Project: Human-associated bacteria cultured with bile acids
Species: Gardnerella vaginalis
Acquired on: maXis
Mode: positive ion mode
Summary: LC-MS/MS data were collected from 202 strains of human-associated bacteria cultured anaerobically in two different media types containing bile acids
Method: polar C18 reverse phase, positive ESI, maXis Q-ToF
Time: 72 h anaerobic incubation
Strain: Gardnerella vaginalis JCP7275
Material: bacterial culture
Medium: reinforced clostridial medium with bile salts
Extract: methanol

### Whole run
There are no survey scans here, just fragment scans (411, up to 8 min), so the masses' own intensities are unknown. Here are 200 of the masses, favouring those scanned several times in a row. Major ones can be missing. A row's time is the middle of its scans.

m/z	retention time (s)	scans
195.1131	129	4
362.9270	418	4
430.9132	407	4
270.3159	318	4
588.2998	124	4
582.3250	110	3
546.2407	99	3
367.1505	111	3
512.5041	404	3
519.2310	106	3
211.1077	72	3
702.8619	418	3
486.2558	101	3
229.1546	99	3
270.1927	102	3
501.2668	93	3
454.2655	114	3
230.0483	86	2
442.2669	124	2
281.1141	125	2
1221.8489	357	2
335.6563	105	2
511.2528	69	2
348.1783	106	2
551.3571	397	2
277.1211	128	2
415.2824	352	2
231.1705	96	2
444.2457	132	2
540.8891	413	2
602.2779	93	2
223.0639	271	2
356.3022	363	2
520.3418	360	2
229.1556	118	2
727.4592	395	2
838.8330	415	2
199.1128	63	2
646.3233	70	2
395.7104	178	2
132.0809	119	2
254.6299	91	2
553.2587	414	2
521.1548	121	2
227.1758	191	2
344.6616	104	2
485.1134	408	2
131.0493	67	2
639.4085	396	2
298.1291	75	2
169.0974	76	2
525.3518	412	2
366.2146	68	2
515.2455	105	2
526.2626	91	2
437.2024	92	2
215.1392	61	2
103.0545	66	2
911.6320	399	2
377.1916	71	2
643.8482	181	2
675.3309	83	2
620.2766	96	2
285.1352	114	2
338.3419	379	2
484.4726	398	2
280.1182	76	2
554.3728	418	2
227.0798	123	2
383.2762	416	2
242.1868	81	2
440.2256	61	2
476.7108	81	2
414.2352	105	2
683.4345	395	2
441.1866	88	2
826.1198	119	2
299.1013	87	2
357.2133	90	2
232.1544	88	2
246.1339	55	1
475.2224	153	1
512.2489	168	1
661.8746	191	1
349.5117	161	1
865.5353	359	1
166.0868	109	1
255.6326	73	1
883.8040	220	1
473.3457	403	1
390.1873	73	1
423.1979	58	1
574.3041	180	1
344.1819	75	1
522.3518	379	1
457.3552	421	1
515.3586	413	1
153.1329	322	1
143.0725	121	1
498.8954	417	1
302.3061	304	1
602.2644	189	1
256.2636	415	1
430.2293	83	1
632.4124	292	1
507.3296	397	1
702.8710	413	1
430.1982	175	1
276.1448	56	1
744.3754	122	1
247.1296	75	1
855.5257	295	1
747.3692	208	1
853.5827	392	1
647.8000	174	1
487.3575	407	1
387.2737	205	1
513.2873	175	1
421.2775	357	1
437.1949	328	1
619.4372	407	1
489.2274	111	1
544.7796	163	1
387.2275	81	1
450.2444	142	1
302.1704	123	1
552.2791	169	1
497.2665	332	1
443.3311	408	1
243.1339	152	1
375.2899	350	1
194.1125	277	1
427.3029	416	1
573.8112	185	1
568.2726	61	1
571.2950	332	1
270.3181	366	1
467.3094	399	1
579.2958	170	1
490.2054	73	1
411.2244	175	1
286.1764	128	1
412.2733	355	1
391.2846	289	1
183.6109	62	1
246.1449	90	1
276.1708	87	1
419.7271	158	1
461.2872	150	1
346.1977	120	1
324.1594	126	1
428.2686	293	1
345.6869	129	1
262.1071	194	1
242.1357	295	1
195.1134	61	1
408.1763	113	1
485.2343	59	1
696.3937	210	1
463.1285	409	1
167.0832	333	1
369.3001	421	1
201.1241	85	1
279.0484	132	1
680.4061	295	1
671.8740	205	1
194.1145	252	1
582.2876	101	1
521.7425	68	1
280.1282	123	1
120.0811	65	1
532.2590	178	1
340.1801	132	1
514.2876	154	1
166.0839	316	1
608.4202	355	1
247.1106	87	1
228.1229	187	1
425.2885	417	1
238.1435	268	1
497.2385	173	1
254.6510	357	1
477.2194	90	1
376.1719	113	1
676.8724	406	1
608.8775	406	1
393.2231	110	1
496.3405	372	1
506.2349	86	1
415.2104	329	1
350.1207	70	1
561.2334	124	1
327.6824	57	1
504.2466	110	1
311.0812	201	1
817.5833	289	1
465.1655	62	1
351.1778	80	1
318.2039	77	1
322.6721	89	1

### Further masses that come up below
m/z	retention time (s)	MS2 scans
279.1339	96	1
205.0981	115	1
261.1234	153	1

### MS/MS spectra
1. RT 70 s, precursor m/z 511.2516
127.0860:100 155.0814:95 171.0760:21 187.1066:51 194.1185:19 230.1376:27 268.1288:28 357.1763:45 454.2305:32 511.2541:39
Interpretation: [M+H]+ of C22H34N6O8; a weak lead is CC(NC(=O)C1CCCN1C(=O)CNC(=O)C1CC(O)CN1C(=O)C1CCCN1C(=O)CN)C(=O)O or something close to it.
Peaks:
  m/z 127.0860 C6H11N2O+
  m/z 155.0814 C7H11N2O2+
  m/z 171.0760 C7H11N2O3+
  m/z 194.1185 C11H16NO2+
  m/z 268.1288 C12H18N3O4+
  m/z 357.1763 C15H25N4O6+
  m/z 454.2305 C20H32N5O7+
  m/z 511.2541 C22H35N6O8+ (precursor)

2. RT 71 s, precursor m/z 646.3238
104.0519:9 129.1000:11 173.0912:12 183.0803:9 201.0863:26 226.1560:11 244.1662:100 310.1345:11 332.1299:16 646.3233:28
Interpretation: [M+H]+ of C27H47N7O9S; probably CSCCC(NC(=O)C(C)NC(=O)C(N)CCC(=O)O)C(=O)NC(C)C(=O)N1CCCC1C(=O)NC(CCCCN)C(=O)O or a near isomer.
Peaks:
  m/z 104.0519 C4H10NS+
  m/z 173.0912 C7H13N2O3+
  m/z 201.0863 C8H13N2O4+
  m/z 244.1662 C11H22N3O3+
  m/z 646.3233 C27H48N7O9S+ (precursor)

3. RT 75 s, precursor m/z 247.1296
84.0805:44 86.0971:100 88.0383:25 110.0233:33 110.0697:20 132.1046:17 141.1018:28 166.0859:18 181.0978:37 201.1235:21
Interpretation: [M+H]+ of C10H18N2O5; a weak lead is aspartylleucine, CC(C)CC(NC(=O)C(N)CC(=O)O)C(=O)O or something close to it. Likely class: Carboxylic acids and derivatives.
Structure candidates for C10H18N2O5 [M+H]+, most likely first:
  aspartylleucine, CC(C)CC(NC(=O)C(N)CC(=O)O)C(=O)O, p=0.34
  Leu-Asp, CC(C)CC(N)C(=O)NC(CC(=O)O)C(=O)O, p=0.07
  Asp-Ile, CCC(C)C(NC(=O)C(N)CC(=O)O)C(=O)O, p=0.06
  beta-Aspartylleucine, CC(C)CC(NC(=O)CC(N)C(=O)O)C(=O)O, p=0.04
  2-[(2-amino-3-carboxypropanoyl)amino]hexanoic acid, CCCCC(NC(=O)C(N)CC(=O)O)C(=O)O, p=0.03
  none of these, p=0.46
Peaks:
  m/z 84.0805 C5H10N+
  m/z 86.0971 C5H12N+
  m/z 110.0233 C5H4NO2+
  m/z 141.1018 C7H13N2O+
  m/z 166.0859 C9H12NO2+
  m/z 181.0978 C9H13N2O2+
  m/z 201.1235 C9H17N2O3+

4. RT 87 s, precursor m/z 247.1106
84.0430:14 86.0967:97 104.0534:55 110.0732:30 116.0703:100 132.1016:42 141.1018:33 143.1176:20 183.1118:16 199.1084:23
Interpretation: [M+H]+ of C10H18N2O3S; a weak lead is Methionylproline, CSCCC(N)C(=O)N1CCCC1C(=O)O or something close to it. This scan alone may not settle the call.
Peaks:
  m/z 86.0967 C5H12N+
  m/z 104.0534 C4H10NS+
  m/z 116.0703 C5H10NO2+
  m/z 132.1016 C6H14NO2+
  m/z 141.1018 C7H13N2O+
  m/z 143.1176 C7H15N2O+
  m/z 183.1118 C9H15N2O2+
  m/z 199.1084 C9H15N2O3+

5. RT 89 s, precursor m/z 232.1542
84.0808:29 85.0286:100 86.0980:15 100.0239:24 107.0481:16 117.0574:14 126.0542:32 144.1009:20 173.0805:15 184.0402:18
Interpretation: acylcarnitine; CAR 4:0; C11H21NO4; [M+H]+.
Peaks:
  m/z 84.0808 C5H10N+
  m/z 85.0286 C4H5O2+
  m/z 117.0574 C8H7N+•
  m/z 126.0542 C6H8NO2+
  m/z 144.1009 C7H14NO2+
  m/z 173.0805 C8H13O4+

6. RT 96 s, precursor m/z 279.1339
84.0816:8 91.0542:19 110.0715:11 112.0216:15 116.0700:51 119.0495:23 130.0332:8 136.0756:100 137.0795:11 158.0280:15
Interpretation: Formula C14H18N2O4, ion [M+H]+. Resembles tyrosyl-proline (NC(Cc1ccc(O)cc1)C(=O)N1CCCC1C(=O)O) but not peak for peak; possibly an isomer.
Peaks:
  m/z 84.0816 C5H10N+
  m/z 91.0542 C7H7+
  m/z 116.0700 C5H10NO2+
  m/z 119.0495 C8H7O+
  m/z 136.0756 C8H10NO+

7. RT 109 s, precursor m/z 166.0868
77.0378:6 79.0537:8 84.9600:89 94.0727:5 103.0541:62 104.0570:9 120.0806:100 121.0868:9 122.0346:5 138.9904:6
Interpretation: Likely Phenylalanine, NC(Cc1ccccc1)C(=O)O (C9H11NO2, [M+H]+). This scan alone may not settle the call.
Structure candidates for C9H11NO2 [M+H]+, most likely first:
  Phenylalanine, NC(Cc1ccccc1)C(=O)O, p=0.80
  none of these, p=0.20
Peaks:
  m/z 77.0378 C6H5+ phenyl
  m/z 79.0537 C6H7+
  m/z 103.0541 C8H7+
  m/z 120.0806 C8H10N+ phenylalanine immonium

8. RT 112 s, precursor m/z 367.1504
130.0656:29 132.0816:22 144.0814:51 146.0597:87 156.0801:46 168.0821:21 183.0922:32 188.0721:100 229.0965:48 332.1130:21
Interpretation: [M+H]+ of C17H22N2O7; best candidate, uncertain: 1-beta-D-Glucopyranosyl-L-tryptophan, NC(Cc1cn(C2OC(CO)C(O)C(O)C2O)c2ccccc12)C(=O)O.
Structure candidates for C17H22N2O7 [M+H]+, most likely first:
  1-beta-D-Glucopyranosyl-L-tryptophan, NC(Cc1cn(C2OC(CO)C(O)C(O)C2O)c2ccccc12)C(=O)O, p=0.69
  Tryptophan 2-C-mannoside, NC(Cc1c(C2OC(CO)C(O)C(O)C2O)[nH]c2ccccc12)C(=O)O, p=0.09
  none of these, p=0.22
Peaks:
  m/z 130.0656 C9H8N+
  m/z 132.0816 C9H10N+
  m/z 144.0814 C10H10N+
  m/z 146.0597 C9H8NO+
  m/z 156.0801 C11H10N+
  m/z 183.0922 C12H11N2+
  m/z 229.0965 C13H13N2O2+
  m/z 332.1130 C17H18NO6+

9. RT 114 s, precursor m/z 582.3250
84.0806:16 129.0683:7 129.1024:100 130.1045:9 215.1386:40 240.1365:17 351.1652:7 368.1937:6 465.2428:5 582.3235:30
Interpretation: Ion C26H44N7O8+, likely [M+H]+ of C26H43N7O8; structure open.
Peaks:
  m/z 84.0806 C5H10N+
  m/z 129.1024 C6H13N2O+
  m/z 215.1386 C10H19N2O3+
  m/z 351.1652 C16H23N4O5+
  m/z 368.1937 C16H26N5O5+
  m/z 465.2428 C21H33N6O6+
  m/z 582.3235 C26H44N7O8+ (precursor)

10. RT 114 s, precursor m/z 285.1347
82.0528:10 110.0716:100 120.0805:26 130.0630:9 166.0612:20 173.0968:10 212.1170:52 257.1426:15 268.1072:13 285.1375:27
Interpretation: [M+H]+ of C15H16N4O2; a weak lead is CYCLO(-HIS-PHE), O=C1NC(Cc2cnc[nH]2)C(=O)NC1Cc1ccccc1 or something close to it.
Peaks:
  m/z 110.0716 C5H8N3+
  m/z 120.0805 C8H10N+
  m/z 166.0612 C7H8N3O2+
  m/z 173.0968 C12H13O+
  m/z 212.1170 C13H14N3+
  m/z 268.1072 C15H14N3O2+
  m/z 285.1375 C15H17N4O2+ (precursor)

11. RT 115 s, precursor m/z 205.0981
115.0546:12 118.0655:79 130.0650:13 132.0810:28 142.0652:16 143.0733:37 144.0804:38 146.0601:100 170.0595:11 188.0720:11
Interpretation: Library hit: Tryptophan; C11H12N2O2; [M+H]+; NC(Cc1c[nH]c2ccccc12)C(=O)O.
Peaks:
  m/z 115.0546 C9H7+
  m/z 118.0655 C8H8N+
  m/z 130.0650 C9H8N+ indolylmethyl (quinolinium)
  m/z 132.0810 C9H10N+
  m/z 142.0652 C10H8N+
  m/z 143.0733 C10H9N+•
  m/z 144.0804 C10H10N+
  m/z 146.0601 C9H8NO+
  m/z 170.0595 C11H8NO+

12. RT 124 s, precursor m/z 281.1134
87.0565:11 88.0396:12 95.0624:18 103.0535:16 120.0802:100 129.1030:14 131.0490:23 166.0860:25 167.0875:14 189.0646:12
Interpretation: [M+H]+ of C13H16N2O5; a weak lead is Asp-Phe, NC(CC(=O)O)C(=O)NC(Cc1ccccc1)C(=O)O or something close to it.
Peaks:
  m/z 88.0396 C3H6NO2+
  m/z 103.0535 C8H7+
  m/z 120.0802 C8H10N+
  m/z 129.1030 C6H13N2O+
  m/z 131.0490 C9H7O+
  m/z 166.0860 C9H12NO2+

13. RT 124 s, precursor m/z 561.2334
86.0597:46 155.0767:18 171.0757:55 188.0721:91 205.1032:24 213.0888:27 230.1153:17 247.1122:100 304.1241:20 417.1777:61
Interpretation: [M+NH4]+ of C23H34N3O10P; probably phosphoramidon, CC(C)CC(NP(=O)(O)OC1OC(C)C(O)C(O)C1O)C(=O)NC(Cc1c[nH]c2ccccc12)C(=O)O or a near isomer. This scan alone may not settle the call.
Structure candidates for C23H34N3O10P [M+NH4]+, most likely first:
  phosphoramidon, CC(C)CC(NP(=O)(O)OC1OC(C)C(O)C(O)C1O)C(=O)NC(Cc1c[nH]c2ccccc12)C(=O)O, p=0.40
  none of these, p=0.60
Peaks:
  m/z 86.0597 C4H8NO+
  m/z 171.0757 C7H11N2O3+
  m/z 230.1153 C7H21NO5P+

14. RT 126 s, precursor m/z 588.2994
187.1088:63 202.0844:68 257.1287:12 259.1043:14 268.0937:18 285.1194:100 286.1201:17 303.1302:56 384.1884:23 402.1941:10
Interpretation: Ion C24H42N7O10+, likely [M+H]+ of C24H41N7O10; structure open.
Peaks:
  m/z 187.1088 C8H15N2O3+
  m/z 202.0844 C8H8N7+
  m/z 257.1287 C15H17N2O2+
  m/z 259.1043 C9H15N4O5+
  m/z 402.1941 C11H28N7O9+

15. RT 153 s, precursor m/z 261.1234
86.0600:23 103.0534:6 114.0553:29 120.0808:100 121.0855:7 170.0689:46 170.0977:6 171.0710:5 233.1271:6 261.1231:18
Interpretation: Tentative: cyclo(Phe-4-Hyp) (C14H16N2O3, [M+H]+), O=C1NC(Cc2ccccc2)C(=O)N2CC(O)CC12, or a close isomer.
Peaks:
  m/z 103.0534 C8H7+
  m/z 114.0553 C5H8NO2+
  m/z 120.0808 C8H10N+
  m/z 170.0689 C7H10N2O3+•
  m/z 233.1271 C13H17N2O2+
  m/z 261.1231 C14H17N2O3+ (precursor)

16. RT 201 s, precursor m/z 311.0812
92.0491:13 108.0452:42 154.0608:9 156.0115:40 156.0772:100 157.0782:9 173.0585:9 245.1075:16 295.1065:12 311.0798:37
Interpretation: Likely Sulfadimethoxine, COc1cc(NS(=O)(=O)c2ccc(N)cc2)nc(OC)n1 (C12H14N4O4S, [M+H]+).
Structure candidates for C12H14N4O4S [M+H]+, most likely first:
  Sulfadimethoxine, COc1cc(NS(=O)(=O)c2ccc(N)cc2)nc(OC)n1, p=0.76
  sulphamoprine, COc1cc(OC)nc(NS(=O)(=O)c2ccc(N)cc2)n1, p=0.09
  Sulfadoxine, COc1ncnc(NS(=O)(=O)c2ccc(N)cc2)c1OC, p=0.05
  none of these, p=0.10
Peaks:
  m/z 92.0491 C6H6N+
  m/z 108.0452 C6H6NO+
  m/z 154.0608 C6H8N3O2+
  m/z 156.0115 C6H6NO2S+
  m/z 156.0772 C6H10N3O2+
  m/z 311.0798 C12H15N4O4S+ (precursor)

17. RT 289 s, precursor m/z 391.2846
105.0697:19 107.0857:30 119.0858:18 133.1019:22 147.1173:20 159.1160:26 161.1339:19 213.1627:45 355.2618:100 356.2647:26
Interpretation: [M+H-H2O]+, C24H40O5, CC(CCC(=O)O)C1CCC2C3C(O)CC4CC(O)CCC4(C)C3CC(O)C12C, cholic acid [level 2] Could also be Cygnocholic acid (CC(CCC(=O)O)C1CC(O)C2C3C(O)CC4CC(O)CCC4(C)C3CCC12C).
Peaks:
  m/z 105.0697 C8H9+
  m/z 107.0857 C8H11+
  m/z 119.0858 C9H11+
  m/z 133.1019 C10H13+
  m/z 147.1173 C11H15+
  m/z 159.1160 C12H15+
  m/z 213.1627 C16H21+
  m/z 355.2618 C24H35O2+

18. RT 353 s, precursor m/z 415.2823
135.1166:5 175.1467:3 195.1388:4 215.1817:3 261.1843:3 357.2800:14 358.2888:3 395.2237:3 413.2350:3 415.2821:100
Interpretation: ChenoDeoxyCholic acid, CC(CCC(=O)O)C1CCC2C3C(O)CC4CC(O)CCC4(C)C3CCC12C or a close isomer (C24H40O4, [M+Na]+).
Peaks:
  m/z 135.1166 C10H15+
  m/z 195.1388 C12H19O2+
  m/z 261.1843 C17H25O2+
  m/z 357.2800 C24H37O2+
  m/z 415.2821 C24H40NaO4+ (precursor)

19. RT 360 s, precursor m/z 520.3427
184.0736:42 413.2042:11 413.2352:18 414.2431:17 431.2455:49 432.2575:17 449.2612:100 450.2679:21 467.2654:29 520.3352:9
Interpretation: lysophosphatidylcholine; LPC 18:2; C26H50NO7P; [M+H]+.
Peaks:
  m/z 184.0736 C5H15NO4P+
  m/z 431.2455 C21H38NO6P+•
  m/z 520.3352 C26H51NO7P+ (precursor)

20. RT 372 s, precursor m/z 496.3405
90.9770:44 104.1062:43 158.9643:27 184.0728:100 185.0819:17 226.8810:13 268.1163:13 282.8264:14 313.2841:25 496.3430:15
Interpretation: [M+H]+ of LPC 16:0, C24H50NO7P (rule-based lipid annotation).
Peaks:
  m/z 104.1062 C5H14NO+
  m/z 184.0728 C5H15NO4P+
  m/z 185.0819 C9H13O4+
  m/z 496.3430 C24H51NO7P+ (precursor)

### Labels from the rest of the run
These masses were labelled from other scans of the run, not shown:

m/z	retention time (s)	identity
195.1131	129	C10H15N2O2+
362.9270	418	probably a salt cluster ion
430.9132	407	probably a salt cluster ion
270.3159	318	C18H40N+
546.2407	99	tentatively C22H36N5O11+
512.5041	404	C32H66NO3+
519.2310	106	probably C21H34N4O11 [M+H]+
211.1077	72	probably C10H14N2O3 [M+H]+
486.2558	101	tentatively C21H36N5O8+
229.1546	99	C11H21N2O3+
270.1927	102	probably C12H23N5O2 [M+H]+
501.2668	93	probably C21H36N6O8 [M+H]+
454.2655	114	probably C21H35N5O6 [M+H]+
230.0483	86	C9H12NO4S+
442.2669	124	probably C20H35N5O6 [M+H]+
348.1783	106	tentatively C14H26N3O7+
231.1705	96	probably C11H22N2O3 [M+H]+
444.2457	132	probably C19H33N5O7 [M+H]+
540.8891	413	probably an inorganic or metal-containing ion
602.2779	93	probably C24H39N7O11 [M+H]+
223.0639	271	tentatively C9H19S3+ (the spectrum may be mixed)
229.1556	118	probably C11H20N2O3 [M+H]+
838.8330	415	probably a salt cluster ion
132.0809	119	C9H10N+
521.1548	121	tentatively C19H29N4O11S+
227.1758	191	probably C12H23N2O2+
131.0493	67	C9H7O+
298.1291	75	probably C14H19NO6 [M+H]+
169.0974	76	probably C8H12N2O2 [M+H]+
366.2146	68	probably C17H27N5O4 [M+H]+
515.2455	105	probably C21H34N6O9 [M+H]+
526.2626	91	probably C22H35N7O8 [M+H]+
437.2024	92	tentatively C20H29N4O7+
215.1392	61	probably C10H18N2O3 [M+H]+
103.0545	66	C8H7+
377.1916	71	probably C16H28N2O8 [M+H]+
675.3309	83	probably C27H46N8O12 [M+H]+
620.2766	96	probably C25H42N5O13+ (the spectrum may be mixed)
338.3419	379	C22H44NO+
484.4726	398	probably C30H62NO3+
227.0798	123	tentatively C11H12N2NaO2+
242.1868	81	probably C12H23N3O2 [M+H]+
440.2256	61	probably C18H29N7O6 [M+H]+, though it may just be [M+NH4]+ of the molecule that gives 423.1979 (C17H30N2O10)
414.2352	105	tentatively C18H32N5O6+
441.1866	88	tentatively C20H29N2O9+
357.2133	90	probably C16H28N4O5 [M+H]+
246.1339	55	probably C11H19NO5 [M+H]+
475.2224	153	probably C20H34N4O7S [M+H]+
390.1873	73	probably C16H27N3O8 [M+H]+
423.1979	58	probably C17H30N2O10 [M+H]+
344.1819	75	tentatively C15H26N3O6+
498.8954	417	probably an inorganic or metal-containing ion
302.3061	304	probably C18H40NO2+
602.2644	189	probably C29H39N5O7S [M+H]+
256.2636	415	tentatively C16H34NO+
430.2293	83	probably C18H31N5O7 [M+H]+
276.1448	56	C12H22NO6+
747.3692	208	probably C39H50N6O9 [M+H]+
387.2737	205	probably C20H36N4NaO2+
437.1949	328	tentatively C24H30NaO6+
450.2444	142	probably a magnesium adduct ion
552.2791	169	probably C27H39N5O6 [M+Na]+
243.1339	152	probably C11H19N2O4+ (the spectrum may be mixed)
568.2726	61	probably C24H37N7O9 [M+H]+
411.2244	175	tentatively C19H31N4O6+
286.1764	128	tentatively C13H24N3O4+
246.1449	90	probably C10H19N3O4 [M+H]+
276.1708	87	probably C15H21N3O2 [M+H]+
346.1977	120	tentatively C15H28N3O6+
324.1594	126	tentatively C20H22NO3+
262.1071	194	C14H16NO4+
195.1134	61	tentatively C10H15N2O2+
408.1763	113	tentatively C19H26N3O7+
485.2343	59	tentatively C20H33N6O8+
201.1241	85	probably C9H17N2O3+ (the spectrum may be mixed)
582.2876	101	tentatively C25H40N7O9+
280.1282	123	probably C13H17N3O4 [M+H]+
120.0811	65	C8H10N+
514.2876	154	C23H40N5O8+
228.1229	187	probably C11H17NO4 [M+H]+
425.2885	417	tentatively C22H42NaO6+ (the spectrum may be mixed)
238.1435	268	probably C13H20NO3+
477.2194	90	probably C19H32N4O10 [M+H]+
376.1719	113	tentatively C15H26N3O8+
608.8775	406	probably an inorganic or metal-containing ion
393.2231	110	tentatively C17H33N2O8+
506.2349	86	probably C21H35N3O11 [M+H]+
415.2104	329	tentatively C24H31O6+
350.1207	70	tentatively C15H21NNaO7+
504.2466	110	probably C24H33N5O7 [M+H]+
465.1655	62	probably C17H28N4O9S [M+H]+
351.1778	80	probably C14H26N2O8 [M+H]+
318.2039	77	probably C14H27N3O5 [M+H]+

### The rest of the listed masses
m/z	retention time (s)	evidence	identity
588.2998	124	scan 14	probably C24H41N7O10 [M+H]+
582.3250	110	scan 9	probably C26H43N7O8 [M+H]+
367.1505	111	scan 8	tentatively 1-beta-D-Glucopyranosyl-L-tryptophan, C17H22N2O7 [M+H]+
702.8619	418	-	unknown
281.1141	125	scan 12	tentatively Asp-Phe or an isomer, C13H16N2O5 [M+H]+
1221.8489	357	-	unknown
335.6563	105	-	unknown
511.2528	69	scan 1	tentatively CC(NC(=O)C1CCCN1C(=O)CNC(=O)C1CC(O)CN1C(=O)C1CCCN1C(=O)CN)C(=O)O or an isomer, C22H34N6O8 [M+H]+
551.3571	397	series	likely a PEG-type polymer or detergent, in a series 44.026 Da apart in neutral mass
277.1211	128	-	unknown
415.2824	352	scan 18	ChenoDeoxyCholic acid or an isomer, C24H40O4 [M+Na]+
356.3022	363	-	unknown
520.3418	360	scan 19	LPC 18:2, C26H50NO7P [M+H]+
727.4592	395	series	likely a PEG-type polymer or detergent, in a series 44.026 Da apart in neutral mass
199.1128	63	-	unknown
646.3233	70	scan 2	likely CSCCC(NC(=O)C(C)NC(=O)C(N)CCC(=O)O)C(=O)NC(C)C(=O)N1CCCC1C(=O)NC(CCCCN)C(=O)O or an isomer, C27H47N7O9S [M+H]+
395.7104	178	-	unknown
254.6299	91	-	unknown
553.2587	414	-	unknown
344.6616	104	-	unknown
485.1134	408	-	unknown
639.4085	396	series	likely a PEG-type polymer or detergent, in a series 44.026 Da apart in neutral mass
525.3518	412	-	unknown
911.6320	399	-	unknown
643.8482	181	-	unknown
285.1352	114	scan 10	tentatively CYCLO(-HIS-PHE) or an isomer, C15H16N4O2 [M+H]+
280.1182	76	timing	probably [M+H-H2O]+ of the molecule that gives 298.1291 (C14H19NO6)
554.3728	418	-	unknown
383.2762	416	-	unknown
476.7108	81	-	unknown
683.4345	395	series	likely a PEG-type polymer or detergent, in a series 44.026 Da apart in neutral mass
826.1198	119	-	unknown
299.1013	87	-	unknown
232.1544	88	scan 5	CAR 4:0, C11H21NO4 [M+H]+
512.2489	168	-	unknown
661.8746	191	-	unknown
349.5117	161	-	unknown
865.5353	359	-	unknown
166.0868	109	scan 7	likely Phenylalanine, C9H11NO2 [M+H]+
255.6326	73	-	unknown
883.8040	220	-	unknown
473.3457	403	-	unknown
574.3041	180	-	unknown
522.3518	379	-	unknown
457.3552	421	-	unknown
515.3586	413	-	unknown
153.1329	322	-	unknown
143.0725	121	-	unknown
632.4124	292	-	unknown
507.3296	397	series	likely a PEG-type polymer or detergent, in a series 44.026 Da apart in neutral mass
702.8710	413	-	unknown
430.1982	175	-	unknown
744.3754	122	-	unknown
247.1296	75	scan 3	tentatively aspartylleucine or an isomer, C10H18N2O5 [M+H]+
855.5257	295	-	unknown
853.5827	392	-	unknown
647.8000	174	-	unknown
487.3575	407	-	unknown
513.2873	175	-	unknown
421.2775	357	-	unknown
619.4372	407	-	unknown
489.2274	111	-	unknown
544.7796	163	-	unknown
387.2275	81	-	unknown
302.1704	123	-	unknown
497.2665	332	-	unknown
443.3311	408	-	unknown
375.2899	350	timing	probably [M+H-H2O]+ of the molecule that gives 415.2824 (ChenoDeoxyCholic acid or an isomer)
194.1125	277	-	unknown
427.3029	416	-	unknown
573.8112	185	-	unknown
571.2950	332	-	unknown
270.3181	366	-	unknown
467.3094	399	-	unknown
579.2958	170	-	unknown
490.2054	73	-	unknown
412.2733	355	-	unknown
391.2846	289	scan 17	putatively cholic acid or an isomer, C24H40O5 [M+H-H2O]+
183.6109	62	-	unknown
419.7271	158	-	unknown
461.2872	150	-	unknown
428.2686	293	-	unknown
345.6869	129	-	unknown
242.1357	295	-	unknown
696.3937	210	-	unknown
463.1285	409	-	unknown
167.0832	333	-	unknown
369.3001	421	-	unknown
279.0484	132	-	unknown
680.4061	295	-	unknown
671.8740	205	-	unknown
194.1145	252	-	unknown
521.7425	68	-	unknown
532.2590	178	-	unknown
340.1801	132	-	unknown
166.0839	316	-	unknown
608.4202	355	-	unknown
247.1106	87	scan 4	tentatively Methionylproline or an isomer, C10H18N2O3S [M+H]+
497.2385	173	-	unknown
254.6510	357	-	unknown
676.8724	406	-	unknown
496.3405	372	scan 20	LPC 16:0, C24H50NO7P [M+H]+
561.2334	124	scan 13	likely phosphoramidon or an isomer, C23H34N3O10P [M+NH4]+
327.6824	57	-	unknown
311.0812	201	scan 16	likely Sulfadimethoxine, C12H14N4O4S [M+H]+, often an added standard
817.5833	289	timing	probably [2M+H]+ of the molecule that gives 391.2846 (putatively cholic acid or an isomer)
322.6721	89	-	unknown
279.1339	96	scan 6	tentatively tyrosyl-proline or an isomer, C14H18N2O4 [M+H]+
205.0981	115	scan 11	putatively Tryptophan, C11H12N2O2 [M+H]+
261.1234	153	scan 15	tentatively cyclo(Phe-4-Hyp) or an isomer, C14H16N2O3 [M+H]+

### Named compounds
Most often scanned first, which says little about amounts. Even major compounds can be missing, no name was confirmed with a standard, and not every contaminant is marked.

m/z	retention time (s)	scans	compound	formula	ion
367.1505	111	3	tentatively 1-beta-D-Glucopyranosyl-L-tryptophan	C17H22N2O7	[M+H]+
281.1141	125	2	tentatively Asp-Phe or an isomer	C13H16N2O5	[M+H]+
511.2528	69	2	tentatively CC(NC(=O)C1CCCN1C(=O)CNC(=O)C1CC(O)CN1C(=O)C1CCCN1C(=O)CN)C(=O)O or an isomer	C22H34N6O8	[M+H]+
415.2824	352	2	ChenoDeoxyCholic acid or an isomer	C24H40O4	[M+Na]+
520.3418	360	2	LPC 18:2	C26H50NO7P	[M+H]+
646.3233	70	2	likely CSCCC(NC(=O)C(C)NC(=O)C(N)CCC(=O)O)C(=O)NC(C)C(=O)N1CCCC1C(=O)NC(CCCCN)C(=O)O or an isomer	C27H47N7O9S	[M+H]+
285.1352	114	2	tentatively CYCLO(-HIS-PHE) or an isomer	C15H16N4O2	[M+H]+
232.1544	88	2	CAR 4:0	C11H21NO4	[M+H]+
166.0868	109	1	likely Phenylalanine	C9H11NO2	[M+H]+
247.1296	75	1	tentatively aspartylleucine or an isomer	C10H18N2O5	[M+H]+
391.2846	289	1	putatively cholic acid or an isomer	C24H40O5	[M+H-H2O]+
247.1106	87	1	tentatively Methionylproline or an isomer	C10H18N2O3S	[M+H]+
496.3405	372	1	LPC 16:0	C24H50NO7P	[M+H]+
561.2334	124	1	likely phosphoramidon or an isomer	C23H34N3O10P	[M+NH4]+
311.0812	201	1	likely Sulfadimethoxine, often an added standard	C12H14N4O4S	[M+H]+
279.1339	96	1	tentatively tyrosyl-proline or an isomer	C14H18N2O4	[M+H]+
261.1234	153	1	tentatively cyclo(Phe-4-Hyp) or an isomer	C14H16N2O3	[M+H]+
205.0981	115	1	putatively Tryptophan	C11H12N2O2	[M+H]+